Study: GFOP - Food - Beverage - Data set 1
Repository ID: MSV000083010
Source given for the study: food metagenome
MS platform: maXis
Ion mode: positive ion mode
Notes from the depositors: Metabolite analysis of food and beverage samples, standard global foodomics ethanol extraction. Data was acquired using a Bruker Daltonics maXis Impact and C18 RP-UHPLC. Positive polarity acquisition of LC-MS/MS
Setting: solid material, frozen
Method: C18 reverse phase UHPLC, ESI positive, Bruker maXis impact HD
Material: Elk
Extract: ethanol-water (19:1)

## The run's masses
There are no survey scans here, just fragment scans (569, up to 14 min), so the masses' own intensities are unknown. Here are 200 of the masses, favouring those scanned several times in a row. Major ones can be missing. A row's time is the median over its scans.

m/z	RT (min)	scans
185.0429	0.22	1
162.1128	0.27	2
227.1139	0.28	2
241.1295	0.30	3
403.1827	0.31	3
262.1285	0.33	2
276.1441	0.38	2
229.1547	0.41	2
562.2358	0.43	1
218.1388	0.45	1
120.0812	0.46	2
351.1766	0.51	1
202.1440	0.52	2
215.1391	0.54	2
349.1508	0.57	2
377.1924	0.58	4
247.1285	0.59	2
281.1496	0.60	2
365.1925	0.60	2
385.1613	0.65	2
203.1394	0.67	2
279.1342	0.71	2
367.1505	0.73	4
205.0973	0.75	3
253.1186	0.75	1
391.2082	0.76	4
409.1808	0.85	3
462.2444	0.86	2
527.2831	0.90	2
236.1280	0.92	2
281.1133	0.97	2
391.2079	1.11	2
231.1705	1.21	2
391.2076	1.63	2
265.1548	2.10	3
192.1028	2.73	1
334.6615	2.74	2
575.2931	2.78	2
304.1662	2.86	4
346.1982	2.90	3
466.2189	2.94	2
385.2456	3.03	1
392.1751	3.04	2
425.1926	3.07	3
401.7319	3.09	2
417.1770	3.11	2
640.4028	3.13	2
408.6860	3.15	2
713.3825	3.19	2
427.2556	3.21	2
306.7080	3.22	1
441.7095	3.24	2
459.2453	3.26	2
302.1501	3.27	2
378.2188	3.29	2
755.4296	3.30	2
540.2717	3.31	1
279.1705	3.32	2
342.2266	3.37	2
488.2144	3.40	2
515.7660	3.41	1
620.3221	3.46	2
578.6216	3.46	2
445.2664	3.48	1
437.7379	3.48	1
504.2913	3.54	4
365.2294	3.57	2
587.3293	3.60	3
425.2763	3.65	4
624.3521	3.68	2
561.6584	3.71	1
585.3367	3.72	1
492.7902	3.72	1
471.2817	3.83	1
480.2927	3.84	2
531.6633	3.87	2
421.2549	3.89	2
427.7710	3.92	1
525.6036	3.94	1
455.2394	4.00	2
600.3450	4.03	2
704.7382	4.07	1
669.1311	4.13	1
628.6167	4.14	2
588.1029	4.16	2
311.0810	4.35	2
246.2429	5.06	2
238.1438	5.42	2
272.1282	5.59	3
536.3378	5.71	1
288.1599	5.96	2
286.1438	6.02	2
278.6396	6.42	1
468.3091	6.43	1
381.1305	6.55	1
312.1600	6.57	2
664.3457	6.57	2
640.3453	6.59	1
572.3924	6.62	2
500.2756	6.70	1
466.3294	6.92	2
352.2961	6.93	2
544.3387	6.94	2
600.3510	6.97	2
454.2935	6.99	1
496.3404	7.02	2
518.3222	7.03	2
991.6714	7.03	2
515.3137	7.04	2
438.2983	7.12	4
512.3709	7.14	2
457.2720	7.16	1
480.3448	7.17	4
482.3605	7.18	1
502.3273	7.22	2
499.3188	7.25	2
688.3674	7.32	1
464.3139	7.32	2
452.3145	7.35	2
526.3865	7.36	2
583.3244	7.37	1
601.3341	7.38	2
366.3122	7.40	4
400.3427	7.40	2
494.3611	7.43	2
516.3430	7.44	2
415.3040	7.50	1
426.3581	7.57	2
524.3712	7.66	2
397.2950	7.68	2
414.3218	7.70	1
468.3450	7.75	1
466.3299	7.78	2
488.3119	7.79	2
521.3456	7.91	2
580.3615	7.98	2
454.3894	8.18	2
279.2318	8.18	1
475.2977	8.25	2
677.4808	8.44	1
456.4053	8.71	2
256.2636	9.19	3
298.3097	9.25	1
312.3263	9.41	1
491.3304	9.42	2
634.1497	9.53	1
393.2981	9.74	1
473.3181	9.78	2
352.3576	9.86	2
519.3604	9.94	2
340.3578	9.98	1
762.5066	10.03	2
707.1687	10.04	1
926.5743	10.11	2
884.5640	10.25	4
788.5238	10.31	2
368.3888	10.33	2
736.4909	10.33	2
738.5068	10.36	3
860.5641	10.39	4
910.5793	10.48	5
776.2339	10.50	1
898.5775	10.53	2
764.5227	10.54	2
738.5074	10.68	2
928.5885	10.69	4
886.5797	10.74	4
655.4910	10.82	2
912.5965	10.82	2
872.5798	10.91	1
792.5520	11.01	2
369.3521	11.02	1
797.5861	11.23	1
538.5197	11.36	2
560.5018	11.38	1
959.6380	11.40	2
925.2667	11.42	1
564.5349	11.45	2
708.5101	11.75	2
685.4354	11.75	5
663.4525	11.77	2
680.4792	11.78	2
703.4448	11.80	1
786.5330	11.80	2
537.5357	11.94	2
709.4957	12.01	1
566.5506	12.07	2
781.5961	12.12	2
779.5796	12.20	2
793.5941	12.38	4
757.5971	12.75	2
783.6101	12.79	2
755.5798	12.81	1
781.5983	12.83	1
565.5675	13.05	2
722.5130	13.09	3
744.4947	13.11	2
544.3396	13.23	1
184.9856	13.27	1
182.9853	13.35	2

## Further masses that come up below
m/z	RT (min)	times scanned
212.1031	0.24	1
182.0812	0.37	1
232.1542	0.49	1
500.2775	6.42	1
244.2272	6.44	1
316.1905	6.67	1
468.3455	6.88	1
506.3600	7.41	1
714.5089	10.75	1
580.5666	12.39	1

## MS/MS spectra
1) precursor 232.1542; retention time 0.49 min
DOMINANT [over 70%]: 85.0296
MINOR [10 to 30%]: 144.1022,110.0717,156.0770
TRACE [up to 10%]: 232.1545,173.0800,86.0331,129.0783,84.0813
CAR 4:0, C11H21NO4, [M+H]+; acylcarnitine by its class-specific fragments.
Assigned peaks: 85.0296 = C4H5O2+; 144.1022 = C7H14NO2+ (C4H8O2 lost); 232.1545 = C11H22NO4+ (precursor)

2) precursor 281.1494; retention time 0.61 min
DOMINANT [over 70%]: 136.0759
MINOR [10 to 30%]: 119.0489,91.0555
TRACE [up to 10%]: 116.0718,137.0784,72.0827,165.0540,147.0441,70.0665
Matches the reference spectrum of Tyrosyl-Valine. Formula C14H20N2O4, ion [M+H]+, structure c1(CC(N)C(=O)NC(C(=O)O)C(C)C)ccc(O)cc1.
Assigned peaks: 116.0718 = C5H10NO2+; 119.0489 = C8H7O+; 136.0759 = C8H10NO+ tyrosine immonium

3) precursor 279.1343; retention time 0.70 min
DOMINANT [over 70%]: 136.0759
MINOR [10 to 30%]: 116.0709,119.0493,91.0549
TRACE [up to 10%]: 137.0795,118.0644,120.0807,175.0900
tyrosyl-proline, C14H18N2O4, [M+H]+, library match (level 2). SMILES NC(Cc1ccc(O)cc1)C(=O)N1CCCC1C(=O)O. Belongs to Carboxylic acids and derivatives.
Assigned peaks: 91.0549 = C7H7+ benzyl/tropylium; 116.0709 = C5H10NO2+; 118.0644 = C8H8N+; 119.0493 = C8H7O+; 136.0759 = C8H10NO+ tyrosine immonium

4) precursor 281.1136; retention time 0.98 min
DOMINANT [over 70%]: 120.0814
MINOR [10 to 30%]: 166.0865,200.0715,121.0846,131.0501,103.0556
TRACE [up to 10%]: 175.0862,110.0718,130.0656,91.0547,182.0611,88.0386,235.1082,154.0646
Formula C13H16N2O5, ion [M+H]+. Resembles Asp-Phe (C(c1ccccc1)C(NC(=O)C(N)CC(=O)O)C(=O)O) but not peak for peak; possibly an isomer.
Assigned peaks: 88.0386 = C3H6NO2+; 91.0547 = C7H7+; 120.0814 = C8H10N+; 130.0656 = C9H8N+; 131.0501 = C9H7O+; 166.0865 = C9H12NO2+; 175.0862 = C10H11N2O+; 182.0611 = C12H8NO+; 200.0715 = C12H10NO2+; 235.1082 = C12H15N2O3+ (CH2O2 lost)

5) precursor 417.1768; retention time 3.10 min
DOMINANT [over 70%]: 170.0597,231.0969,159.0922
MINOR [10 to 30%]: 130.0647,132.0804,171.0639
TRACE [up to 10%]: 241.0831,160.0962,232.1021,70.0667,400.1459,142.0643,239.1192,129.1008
Likely NC(Cc1c[nH]c2ccccc12)C(=O)N1CCCC1C(=O)NC(CC(=O)O)C(=O)O or a close isomer (C20H24N4O6, [M+H]+). Confidence 0.73. Likely class: Carboxylic acids and derivatives.
Assigned peaks: 130.0647 = C9H8N+; 132.0804 = C9H10N+; 159.0922 = C10H11N2+; 170.0597 = C11H8NO+; 239.1192 = C15H15N2O+; 241.0831 = C10H13N2O5+

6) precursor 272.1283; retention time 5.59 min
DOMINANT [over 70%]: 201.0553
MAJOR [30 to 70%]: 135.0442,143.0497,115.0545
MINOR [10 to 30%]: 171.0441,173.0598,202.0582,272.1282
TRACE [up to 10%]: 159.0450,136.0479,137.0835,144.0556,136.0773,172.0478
[M+H]+ of Piperyline (C16H17NO3); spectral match. O=C(C=CC=Cc1ccc2c(c1)OCO2)N1CCCC1.
Assigned peaks: 115.0545 = C9H7+; 135.0442 = C8H7O2+; 143.0497 = C10H7O+; 159.0450 = C10H7O2+; 171.0441 = C11H7O2+; 173.0598 = C11H9O2+ (C5H9NO lost); 201.0553 = C12H9O3+ (C4H9N lost); 272.1282 = C16H18NO3+ (precursor)

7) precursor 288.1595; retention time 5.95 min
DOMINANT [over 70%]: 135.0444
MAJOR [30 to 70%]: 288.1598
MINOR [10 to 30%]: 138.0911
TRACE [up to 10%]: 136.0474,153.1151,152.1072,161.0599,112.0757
Neutral formula C17H21NO3 ([M+H]+); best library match Piperanine, SMILES O=C(C=CCCc1ccc2c(c1)OCO2)N1CCCCC1.
Assigned peaks: 135.0444 = C8H7O2+ methylenedioxybenzyl or methoxybenzoyl; 138.0911 = C8H12NO+; 152.1072 = C9H14NO+; 161.0599 = C10H9O2+; 288.1598 = C17H22NO3+ (precursor)

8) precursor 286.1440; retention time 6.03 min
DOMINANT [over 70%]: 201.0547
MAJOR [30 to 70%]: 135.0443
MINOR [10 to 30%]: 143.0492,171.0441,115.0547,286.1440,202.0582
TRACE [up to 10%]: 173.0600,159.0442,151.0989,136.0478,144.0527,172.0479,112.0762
[M+H]+ of Piperine (C17H19NO3); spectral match. O=C(C=CC=Cc1ccc2c(c1)OCO2)N1CCCCC1. Belongs to Alkaloids and derivatives.
Assigned peaks: 112.0762 = C6H10NO+; 115.0547 = C9H7+; 135.0443 = C8H7O2+; 143.0492 = C10H7O+; 159.0442 = C10H7O2+; 171.0441 = C11H7O2+; 173.0600 = C11H9O2+; 201.0547 = C12H9O3+ (C5H11N lost); 286.1440 = C17H20NO3+ (precursor)

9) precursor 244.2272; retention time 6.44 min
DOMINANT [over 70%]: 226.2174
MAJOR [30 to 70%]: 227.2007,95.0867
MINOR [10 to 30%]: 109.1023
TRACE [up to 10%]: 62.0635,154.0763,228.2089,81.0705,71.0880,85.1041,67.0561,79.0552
[M+H]+ of C14H29NO2; a weak lead is N-lauroylethanolamine, CCCCCCCCCCCC(=O)NCCO or something close to it. Confidence 0.62. Likely class: Organonitrogen compounds.
Assigned peaks: 79.0552 = C6H7+; 81.0705 = C6H9+; 95.0867 = C7H11+; 109.1023 = C8H13+; 226.2174 = C14H28NO+ (H2O lost); 227.2007 = C14H27O2+ (NH3 lost)

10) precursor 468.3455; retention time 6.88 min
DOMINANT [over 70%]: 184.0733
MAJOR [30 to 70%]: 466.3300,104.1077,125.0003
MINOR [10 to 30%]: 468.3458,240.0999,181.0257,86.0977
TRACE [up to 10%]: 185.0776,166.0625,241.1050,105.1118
A weak lead: LPC O-15:0, C23H50NO6P, [M+H]+. Confidence 0.61.
Assigned peaks: 104.1077 = C5H14NO+; 125.0003 = C2H6O4P+; 166.0625 = C5H13NO3P+; 181.0257 = C5H10O5P+; 184.0733 = C5H15NO4P+; 240.0999 = C8H19NO5P+; 468.3458 = C23H51NO6P+ (precursor)

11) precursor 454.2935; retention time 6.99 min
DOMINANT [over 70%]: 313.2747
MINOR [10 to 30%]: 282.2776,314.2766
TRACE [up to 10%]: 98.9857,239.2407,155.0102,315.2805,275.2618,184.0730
[M+H]+ of LPE 16:0, C21H44NO7P (rule-based lipid annotation).
Assigned peaks: 155.0102 = C3H8O5P+; 313.2747 = C19H37O3+

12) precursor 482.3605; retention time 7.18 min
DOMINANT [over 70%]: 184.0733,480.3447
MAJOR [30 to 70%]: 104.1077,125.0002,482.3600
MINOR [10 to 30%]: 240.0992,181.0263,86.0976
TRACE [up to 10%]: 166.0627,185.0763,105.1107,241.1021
C24H52NO6P, [M+H]+: LPC O-16:0 or an isomer (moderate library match). Compound class: ether lysophosphatidylcholine.
Assigned peaks: 86.0976 = C5H12N+; 104.1077 = C5H14NO+; 125.0002 = C2H6O4P+; 166.0627 = C5H13NO3P+; 184.0733 = C5H15NO4P+; 482.3600 = C24H53NO6P+ (precursor)

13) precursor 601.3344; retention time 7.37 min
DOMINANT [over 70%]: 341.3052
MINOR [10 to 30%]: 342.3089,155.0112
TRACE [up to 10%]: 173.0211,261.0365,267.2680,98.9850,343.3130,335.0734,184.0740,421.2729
Likely the lipid LPI 18:0 (C27H53O12P, [M+H]+). Confidence 0.78.
Assigned peaks: 155.0112 = C3H8O5P+; 173.0211 = C3H10O6P+; 341.3052 = C21H41O3+

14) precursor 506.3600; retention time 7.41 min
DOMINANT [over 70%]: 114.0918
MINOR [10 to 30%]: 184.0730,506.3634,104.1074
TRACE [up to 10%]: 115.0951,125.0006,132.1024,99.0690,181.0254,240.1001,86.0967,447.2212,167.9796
A weak lead: LPC O-18:2, C26H52NO6P, [M+H]+. Confidence 0.58.
Assigned peaks: 104.1074 = C5H14NO+; 114.0918 = C6H12NO+; 125.0006 = C2H6O4P+; 184.0730 = C5H15NO4P+; 506.3634 = C26H53NO6P+ (precursor)

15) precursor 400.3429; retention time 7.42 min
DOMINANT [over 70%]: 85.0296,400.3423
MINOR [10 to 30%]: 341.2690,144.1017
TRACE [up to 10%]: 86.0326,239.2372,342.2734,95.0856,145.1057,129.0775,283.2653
CAR 16:0, C23H45NO4, [M+H]+ (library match). Compound class: acylcarnitine.
Assigned peaks: 85.0296 = C4H5O2+; 95.0856 = C7H11+; 144.1017 = C7H14NO2+; 239.2372 = C16H31O+; 341.2690 = C20H37O4+ (C3H9N lost); 400.3423 = C23H46NO4+ (precursor)

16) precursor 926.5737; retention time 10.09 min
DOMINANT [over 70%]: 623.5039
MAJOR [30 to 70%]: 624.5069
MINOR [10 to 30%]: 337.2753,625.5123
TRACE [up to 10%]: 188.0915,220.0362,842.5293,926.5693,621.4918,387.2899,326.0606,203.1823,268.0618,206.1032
[M+H]+ of C49H84NO13P; a weak lead is CCC=CCC=CCC=CCC=CCC=CCC=CCCC(=O)OC(COC(=O)CCCCCCCCCCCCCCC)COP(=O)(O)OCCNCC1(O)OCC(O)C(O)C1O or something close to it. Confidence 0.54. Likely class: Glycerophospholipids.
Assigned peaks: 188.0915 = C8H14NO4+; 268.0618 = C15H10NO4+; 337.2753 = C21H37O3+; 387.2899 = C25H39O3+; 926.5693 = C49H85NO13P+ (precursor)

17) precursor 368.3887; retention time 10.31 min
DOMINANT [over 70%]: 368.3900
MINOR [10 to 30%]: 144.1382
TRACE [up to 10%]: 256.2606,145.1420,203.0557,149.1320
[M+H]+ of C24H49NO; a weak lead is N-octylhexadecanamide, CCCCCCCCCCCCCCCC(=O)NCCCCCCCC or something close to it. A better scan would help confirm this. Confidence 0.50.
Assigned peaks: 144.1382 = C8H18NO+; 149.1320 = C11H17+; 368.3900 = C24H50NO+ (precursor)
Structure candidates for C24H49NO [M+H]+, most likely first: N-octylhexadecanamide, CCCCCCCCCCCCCCCC(=O)NCCCCCCCC: 0.31; N-hexadecyloctanamide, CCCCCCCCCCCCCCCCNC(=O)CCCCCCC: 0.24; 14-methyl-N-octylpentadecanamide, CCCCCCCCNC(=O)CCCCCCCCCCCCC(C)C: 0.04; other: 0.41

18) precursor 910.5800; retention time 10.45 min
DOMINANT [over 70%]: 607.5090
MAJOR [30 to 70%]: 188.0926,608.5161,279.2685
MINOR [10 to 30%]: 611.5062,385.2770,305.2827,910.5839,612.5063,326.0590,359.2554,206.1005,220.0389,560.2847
Likely CCC=CCC=CCC=CCC=CCC=CCC=CCCC(=O)OC(COC=CCCCCCCCCCCCCCC)COP(=O)(O)OCCNCC1(O)OCC(O)C(O)C1O or a close isomer (C49H84NO12P, [M+H]+). Confidence 0.72.
Assigned peaks: 188.0926 = C8H14NO4+; 279.2685 = C19H35O+; 326.0590 = C17H13NO4P+; 385.2770 = C28H35N+•; 560.2847 = C23H47NO12P+; 611.5062 = C40H67O4+; 910.5839 = C49H85NO12P+ (precursor)

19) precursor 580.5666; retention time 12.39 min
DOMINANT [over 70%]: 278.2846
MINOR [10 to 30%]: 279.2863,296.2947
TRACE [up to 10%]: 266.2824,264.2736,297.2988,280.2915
A weak lead: Cer 37:1;O2, C37H73NO3, [M+H]+. Confidence 0.55.
Assigned peaks: 278.2846 = C19H36N+; 296.2947 = C19H38NO+

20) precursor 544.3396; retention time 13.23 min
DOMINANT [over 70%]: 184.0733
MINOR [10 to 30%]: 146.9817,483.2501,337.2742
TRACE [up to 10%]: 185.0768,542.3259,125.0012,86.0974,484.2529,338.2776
Likely the lipid LPC 20:4 (C28H50NO7P, [M+H]+). Confidence 0.72.
Assigned peaks: 184.0733 = C5H15NO4P+; 337.2742 = C21H37O3+

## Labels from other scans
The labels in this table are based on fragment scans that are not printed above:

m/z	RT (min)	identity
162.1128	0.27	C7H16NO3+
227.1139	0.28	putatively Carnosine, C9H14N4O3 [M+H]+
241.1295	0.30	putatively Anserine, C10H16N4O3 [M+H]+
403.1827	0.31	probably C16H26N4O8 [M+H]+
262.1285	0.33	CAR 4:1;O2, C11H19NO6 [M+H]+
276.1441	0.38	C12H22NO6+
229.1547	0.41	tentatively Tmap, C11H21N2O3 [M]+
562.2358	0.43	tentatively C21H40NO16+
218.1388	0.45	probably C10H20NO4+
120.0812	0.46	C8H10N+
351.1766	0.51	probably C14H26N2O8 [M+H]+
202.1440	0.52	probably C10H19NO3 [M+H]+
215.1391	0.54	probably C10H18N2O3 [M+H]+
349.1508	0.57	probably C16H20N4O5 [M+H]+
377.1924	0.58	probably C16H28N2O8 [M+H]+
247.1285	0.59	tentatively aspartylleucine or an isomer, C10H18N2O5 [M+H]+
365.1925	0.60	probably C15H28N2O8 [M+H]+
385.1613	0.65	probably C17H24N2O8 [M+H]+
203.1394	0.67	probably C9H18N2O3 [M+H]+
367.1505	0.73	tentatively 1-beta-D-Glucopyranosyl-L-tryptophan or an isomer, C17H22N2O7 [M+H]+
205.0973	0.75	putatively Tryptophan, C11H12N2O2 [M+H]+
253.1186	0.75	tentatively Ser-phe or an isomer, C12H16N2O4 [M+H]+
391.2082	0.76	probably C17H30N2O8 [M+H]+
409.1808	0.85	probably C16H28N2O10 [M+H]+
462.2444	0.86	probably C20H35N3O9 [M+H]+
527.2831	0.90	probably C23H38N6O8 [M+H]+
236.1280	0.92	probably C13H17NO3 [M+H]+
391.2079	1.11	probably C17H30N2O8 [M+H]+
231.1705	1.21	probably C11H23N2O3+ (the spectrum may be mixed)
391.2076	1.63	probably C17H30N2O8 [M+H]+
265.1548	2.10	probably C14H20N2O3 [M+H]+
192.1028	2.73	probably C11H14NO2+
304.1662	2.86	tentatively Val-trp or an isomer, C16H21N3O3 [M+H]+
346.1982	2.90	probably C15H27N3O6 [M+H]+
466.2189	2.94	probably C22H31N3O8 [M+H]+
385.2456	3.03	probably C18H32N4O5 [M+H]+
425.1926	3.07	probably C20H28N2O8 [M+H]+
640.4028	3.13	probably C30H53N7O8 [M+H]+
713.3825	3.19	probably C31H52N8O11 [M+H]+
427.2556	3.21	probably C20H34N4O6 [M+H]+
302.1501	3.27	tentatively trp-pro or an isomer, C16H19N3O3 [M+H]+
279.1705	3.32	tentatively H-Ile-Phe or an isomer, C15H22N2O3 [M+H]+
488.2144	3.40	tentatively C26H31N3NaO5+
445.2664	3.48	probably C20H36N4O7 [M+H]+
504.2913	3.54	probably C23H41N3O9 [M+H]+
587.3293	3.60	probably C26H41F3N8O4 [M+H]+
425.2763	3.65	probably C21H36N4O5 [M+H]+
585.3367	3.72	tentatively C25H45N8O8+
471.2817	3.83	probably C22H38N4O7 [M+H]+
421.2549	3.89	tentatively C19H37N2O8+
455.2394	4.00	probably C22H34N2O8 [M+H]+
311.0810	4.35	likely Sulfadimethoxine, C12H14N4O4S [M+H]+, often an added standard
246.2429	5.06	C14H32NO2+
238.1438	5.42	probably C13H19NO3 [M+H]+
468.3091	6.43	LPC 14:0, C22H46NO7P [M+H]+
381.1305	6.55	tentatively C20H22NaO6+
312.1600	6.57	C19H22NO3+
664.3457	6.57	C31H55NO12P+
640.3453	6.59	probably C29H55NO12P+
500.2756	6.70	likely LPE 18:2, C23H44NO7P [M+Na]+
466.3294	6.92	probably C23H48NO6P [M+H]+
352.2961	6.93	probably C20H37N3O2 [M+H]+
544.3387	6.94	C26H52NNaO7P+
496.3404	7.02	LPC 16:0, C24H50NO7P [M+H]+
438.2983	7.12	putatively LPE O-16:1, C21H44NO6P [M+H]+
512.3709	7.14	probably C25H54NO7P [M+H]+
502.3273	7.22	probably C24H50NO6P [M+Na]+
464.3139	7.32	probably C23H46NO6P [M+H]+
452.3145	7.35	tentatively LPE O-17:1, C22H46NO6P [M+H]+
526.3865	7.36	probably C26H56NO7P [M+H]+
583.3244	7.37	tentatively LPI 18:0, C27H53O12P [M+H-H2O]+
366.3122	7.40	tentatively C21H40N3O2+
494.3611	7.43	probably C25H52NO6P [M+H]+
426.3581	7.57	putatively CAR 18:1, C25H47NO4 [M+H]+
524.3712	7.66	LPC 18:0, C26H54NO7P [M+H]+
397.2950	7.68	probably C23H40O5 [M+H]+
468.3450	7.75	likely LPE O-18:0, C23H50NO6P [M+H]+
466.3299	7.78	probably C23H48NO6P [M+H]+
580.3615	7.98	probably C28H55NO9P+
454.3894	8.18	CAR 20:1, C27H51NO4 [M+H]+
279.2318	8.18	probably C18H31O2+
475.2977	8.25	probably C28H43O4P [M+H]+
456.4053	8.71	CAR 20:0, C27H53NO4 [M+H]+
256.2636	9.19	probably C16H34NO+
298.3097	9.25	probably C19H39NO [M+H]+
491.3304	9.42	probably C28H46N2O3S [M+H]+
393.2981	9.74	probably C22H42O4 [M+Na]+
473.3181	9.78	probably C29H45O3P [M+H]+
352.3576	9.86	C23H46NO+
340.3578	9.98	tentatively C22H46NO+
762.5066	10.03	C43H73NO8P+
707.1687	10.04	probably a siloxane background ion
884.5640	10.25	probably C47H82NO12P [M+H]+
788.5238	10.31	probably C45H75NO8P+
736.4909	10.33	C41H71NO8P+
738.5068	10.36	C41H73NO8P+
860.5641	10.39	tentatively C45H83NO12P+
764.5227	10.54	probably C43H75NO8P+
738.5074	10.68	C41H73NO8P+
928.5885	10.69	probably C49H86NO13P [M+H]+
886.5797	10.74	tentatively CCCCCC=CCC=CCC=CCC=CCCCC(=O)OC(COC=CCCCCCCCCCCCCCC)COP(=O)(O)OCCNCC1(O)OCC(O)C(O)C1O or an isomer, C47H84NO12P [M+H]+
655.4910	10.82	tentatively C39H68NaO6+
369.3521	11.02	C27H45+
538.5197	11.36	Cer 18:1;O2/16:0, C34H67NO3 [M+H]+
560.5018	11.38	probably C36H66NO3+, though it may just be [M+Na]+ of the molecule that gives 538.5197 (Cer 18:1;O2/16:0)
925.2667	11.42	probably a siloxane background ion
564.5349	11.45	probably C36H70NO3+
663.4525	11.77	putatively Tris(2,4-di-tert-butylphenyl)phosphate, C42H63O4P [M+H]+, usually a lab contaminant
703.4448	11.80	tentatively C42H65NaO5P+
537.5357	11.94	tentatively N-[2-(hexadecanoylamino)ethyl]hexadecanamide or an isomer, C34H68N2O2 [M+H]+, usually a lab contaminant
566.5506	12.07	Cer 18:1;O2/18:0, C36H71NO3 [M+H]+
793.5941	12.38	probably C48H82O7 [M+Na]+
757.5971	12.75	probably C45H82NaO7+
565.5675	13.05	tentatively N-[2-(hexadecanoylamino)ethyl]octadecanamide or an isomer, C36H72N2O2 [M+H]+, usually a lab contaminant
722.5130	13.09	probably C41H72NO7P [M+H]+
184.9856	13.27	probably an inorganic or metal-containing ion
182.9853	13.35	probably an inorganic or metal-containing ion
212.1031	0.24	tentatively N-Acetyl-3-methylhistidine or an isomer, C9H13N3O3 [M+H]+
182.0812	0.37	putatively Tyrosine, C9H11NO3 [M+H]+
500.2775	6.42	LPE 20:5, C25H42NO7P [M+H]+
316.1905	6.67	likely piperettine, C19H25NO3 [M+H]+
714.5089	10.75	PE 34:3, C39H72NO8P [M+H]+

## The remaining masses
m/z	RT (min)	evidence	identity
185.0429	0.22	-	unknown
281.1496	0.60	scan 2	putatively Tyrosyl-Valine, C14H20N2O4 [M+H]+
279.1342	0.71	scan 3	putatively tyrosyl-proline, C14H18N2O4 [M+H]+
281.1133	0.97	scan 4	tentatively Asp-Phe or an isomer, C13H16N2O5 [M+H]+
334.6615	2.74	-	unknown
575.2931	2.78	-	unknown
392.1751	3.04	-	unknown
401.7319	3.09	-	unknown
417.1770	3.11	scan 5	likely NC(Cc1c[nH]c2ccccc12)C(=O)N1CCCC1C(=O)NC(CC(=O)O)C(=O)O or an isomer, C20H24N4O6 [M+H]+
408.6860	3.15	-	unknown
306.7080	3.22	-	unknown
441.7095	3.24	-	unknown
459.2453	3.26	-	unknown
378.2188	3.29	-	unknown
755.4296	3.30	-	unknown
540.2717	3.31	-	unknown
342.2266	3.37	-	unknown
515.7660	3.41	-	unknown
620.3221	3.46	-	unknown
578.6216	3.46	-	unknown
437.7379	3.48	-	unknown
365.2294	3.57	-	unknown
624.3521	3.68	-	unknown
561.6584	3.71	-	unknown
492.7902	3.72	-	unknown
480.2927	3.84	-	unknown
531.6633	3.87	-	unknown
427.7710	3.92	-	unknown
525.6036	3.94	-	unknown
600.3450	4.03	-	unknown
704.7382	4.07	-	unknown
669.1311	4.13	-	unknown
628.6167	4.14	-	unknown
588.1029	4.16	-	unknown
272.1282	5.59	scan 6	putatively Piperyline, C16H17NO3 [M+H]+
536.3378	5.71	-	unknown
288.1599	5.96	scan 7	putatively Piperanine, C17H21NO3 [M+H]+
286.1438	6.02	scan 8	putatively Piperine, C17H19NO3 [M+H]+
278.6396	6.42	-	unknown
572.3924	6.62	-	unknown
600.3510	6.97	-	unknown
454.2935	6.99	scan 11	LPE 16:0, C21H44NO7P [M+H]+
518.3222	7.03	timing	probably [M+Na]+ of the molecule that gives 496.3404 (LPC 16:0)
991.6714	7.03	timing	probably [2M+H]+ of the molecule that gives 496.3404 (LPC 16:0)
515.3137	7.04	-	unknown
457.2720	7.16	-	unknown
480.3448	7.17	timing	probably [M+H]+ of the molecule that gives 502.3273 (C24H50NO6P)
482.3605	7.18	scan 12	tentatively LPC O-16:0 or an isomer, C24H52NO6P [M+H]+
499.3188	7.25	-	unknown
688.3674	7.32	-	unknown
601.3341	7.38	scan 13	likely LPI 18:0, C27H53O12P [M+H]+
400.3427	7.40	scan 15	putatively CAR 16:0, C23H45NO4 [M+H]+
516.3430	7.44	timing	probably [M+Na]+ of the molecule that gives 494.3611 (C25H52NO6P)
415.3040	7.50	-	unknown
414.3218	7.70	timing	probably [M+NH4]+ of the molecule that gives 397.2950 (C23H40O5)
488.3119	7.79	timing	probably [M+Na]+ of the molecule that gives 466.3299 (C23H48NO6P)
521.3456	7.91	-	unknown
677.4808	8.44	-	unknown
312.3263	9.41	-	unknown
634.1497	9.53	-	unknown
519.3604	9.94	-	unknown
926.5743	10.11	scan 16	tentatively CCC=CCC=CCC=CCC=CCC=CCC=CCCC(=O)OC(COC(=O)CCCCCCCCCCCCCCC)COP(=O)(O)OCCNCC1(O)OCC(O)C(O)C1O or an isomer, C49H84NO13P [M+H]+
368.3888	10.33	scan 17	tentatively N-octylhexadecanamide or an isomer, C24H49NO [M+H]+, usually a lab contaminant
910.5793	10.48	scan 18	likely CCC=CCC=CCC=CCC=CCC=CCC=CCCC(=O)OC(COC=CCCCCCCCCCCCCCC)COP(=O)(O)OCCNCC1(O)OCC(O)C(O)C1O or an isomer, C49H84NO12P [M+H]+
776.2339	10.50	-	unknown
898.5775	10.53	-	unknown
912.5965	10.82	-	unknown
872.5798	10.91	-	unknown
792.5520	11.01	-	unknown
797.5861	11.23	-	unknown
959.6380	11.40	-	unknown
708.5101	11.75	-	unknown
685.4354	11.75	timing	probably [M+Na]+ of the molecule that gives 663.4525 (putatively Tris(2,4-di-tert-butylphenyl)phosphate), usually a lab contaminant
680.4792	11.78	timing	probably [M+NH4]+ of the molecule that gives 663.4525 (putatively Tris(2,4-di-tert-butylphenyl)phosphate), usually a lab contaminant
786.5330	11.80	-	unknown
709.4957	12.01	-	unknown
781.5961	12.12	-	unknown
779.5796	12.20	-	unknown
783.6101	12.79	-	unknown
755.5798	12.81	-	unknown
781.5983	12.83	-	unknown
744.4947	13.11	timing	probably [M+Na]+ of the molecule that gives 722.5130 (C41H72NO7P)
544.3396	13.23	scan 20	likely LPC 20:4, C28H50NO7P [M+H]+
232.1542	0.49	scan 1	CAR 4:0, C11H21NO4 [M+H]+
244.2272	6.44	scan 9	tentatively N-lauroylethanolamine or an isomer, C14H29NO2 [M+H]+
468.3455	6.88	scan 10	tentatively LPC O-15:0, C23H50NO6P [M+H]+
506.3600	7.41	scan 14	tentatively LPC O-18:2, C26H52NO6P [M+H]+
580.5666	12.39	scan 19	tentatively Cer 37:1;O2, C37H73NO3 [M+H]+

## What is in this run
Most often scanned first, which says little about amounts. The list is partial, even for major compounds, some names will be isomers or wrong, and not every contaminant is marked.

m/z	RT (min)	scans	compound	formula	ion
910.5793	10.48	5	likely CCC=CCC=CCC=CCC=CCC=CCC=CCCC(=O)OC(COC=CCCCCCCCCCCCCCC)COP(=O)(O)OCCNCC1(O)OCC(O)C(O)C1O or an isomer	C49H84NO12P	[M+H]+
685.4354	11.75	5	putatively Tris(2,4-di-tert-butylphenyl)phosphate, usually a lab contaminant	C42H63O4P	probably [M+Na]+
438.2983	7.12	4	putatively LPE O-16:1	C21H44NO6P	[M+H]+
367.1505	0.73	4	tentatively 1-beta-D-Glucopyranosyl-L-tryptophan or an isomer	C17H22N2O7	[M+H]+
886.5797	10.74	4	tentatively CCCCCC=CCC=CCC=CCC=CCCCC(=O)OC(COC=CCCCCCCCCCCCCCC)COP(=O)(O)OCCNCC1(O)OCC(O)C(O)C1O or an isomer	C47H84NO12P	[M+H]+
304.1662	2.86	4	tentatively Val-trp or an isomer	C16H21N3O3	[M+H]+
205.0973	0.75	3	putatively Tryptophan	C11H12N2O2	[M+H]+
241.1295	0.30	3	putatively Anserine	C10H16N4O3	[M+H]+
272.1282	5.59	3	putatively Piperyline	C16H17NO3	[M+H]+
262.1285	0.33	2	CAR 4:1;O2	C11H19NO6	[M+H]+
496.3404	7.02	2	LPC 16:0	C24H50NO7P	[M+H]+
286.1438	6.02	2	putatively Piperine	C17H19NO3	[M+H]+
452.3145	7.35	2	tentatively LPE O-17:1	C22H46NO6P	[M+H]+
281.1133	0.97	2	tentatively Asp-Phe or an isomer	C13H16N2O5	[M+H]+
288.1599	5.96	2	putatively Piperanine	C17H21NO3	[M+H]+
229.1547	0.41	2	tentatively Tmap	C11H21N2O3	[M]+
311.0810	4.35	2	likely Sulfadimethoxine, often an added standard	C12H14N4O4S	[M+H]+
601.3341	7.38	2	likely LPI 18:0	C27H53O12P	[M+H]+
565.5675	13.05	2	tentatively N-[2-(hexadecanoylamino)ethyl]octadecanamide or an isomer, usually a lab contaminant	C36H72N2O2	[M+H]+
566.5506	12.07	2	Cer 18:1;O2/18:0	C36H71NO3	[M+H]+
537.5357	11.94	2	tentatively N-[2-(hexadecanoylamino)ethyl]hexadecanamide or an isomer, usually a lab contaminant	C34H68N2O2	[M+H]+
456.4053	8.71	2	CAR 20:0	C27H53NO4	[M+H]+
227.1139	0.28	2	putatively Carnosine	C9H14N4O3	[M+H]+
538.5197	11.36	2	Cer 18:1;O2/16:0	C34H67NO3	[M+H]+
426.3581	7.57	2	putatively CAR 18:1	C25H47NO4	[M+H]+
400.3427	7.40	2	putatively CAR 16:0	C23H45NO4	[M+H]+
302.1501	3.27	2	tentatively trp-pro or an isomer	C16H19N3O3	[M+H]+
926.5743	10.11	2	tentatively CCC=CCC=CCC=CCC=CCC=CCC=CCCC(=O)OC(COC(=O)CCCCCCCCCCCCCCC)COP(=O)(O)OCCNCC1(O)OCC(O)C(O)C1O or an isomer	C49H84NO13P	[M+H]+
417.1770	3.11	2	likely NC(Cc1c[nH]c2ccccc12)C(=O)N1CCCC1C(=O)NC(CC(=O)O)C(=O)O or an isomer	C20H24N4O6	[M+H]+
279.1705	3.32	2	tentatively H-Ile-Phe or an isomer	C15H22N2O3	[M+H]+
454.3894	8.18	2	CAR 20:1	C27H51NO4	[M+H]+
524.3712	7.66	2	LPC 18:0	C26H54NO7P	[M+H]+
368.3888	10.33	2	tentatively N-octylhexadecanamide or an isomer, usually a lab contaminant	C24H49NO	[M+H]+
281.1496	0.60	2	putatively Tyrosyl-Valine	C14H20N2O4	[M+H]+
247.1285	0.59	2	tentatively aspartylleucine or an isomer	C10H18N2O5	[M+H]+
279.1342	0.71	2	putatively tyrosyl-proline	C14H18N2O4	[M+H]+
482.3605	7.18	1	tentatively LPC O-16:0 or an isomer	C24H52NO6P	[M+H]+
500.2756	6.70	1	likely LPE 18:2	C23H44NO7P	[M+Na]+
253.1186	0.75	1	tentatively Ser-phe or an isomer	C12H16N2O4	[M+H]+
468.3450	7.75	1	likely LPE O-18:0	C23H50NO6P	[M+H]+
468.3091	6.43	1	LPC 14:0	C22H46NO7P	[M+H]+
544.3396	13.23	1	likely LPC 20:4	C28H50NO7P	[M+H]+
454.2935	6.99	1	LPE 16:0	C21H44NO7P	[M+H]+
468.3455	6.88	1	tentatively LPC O-15:0	C23H50NO6P	[M+H]+
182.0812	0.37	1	putatively Tyrosine	C9H11NO3	[M+H]+
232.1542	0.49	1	CAR 4:0	C11H21NO4	[M+H]+
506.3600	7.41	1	tentatively LPC O-18:2	C26H52NO6P	[M+H]+
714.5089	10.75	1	PE 34:3	C39H72NO8P	[M+H]+
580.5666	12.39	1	tentatively Cer 37:1;O2	C37H73NO3	[M+H]+
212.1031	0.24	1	tentatively N-Acetyl-3-methylhistidine or an isomer	C9H13N3O3	[M+H]+
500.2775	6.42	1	LPE 20:5	C25H42NO7P	[M+H]+
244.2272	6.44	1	tentatively N-lauroylethanolamine or an isomer	C14H29NO2	[M+H]+
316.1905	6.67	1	likely piperettine	C19H25NO3	[M+H]+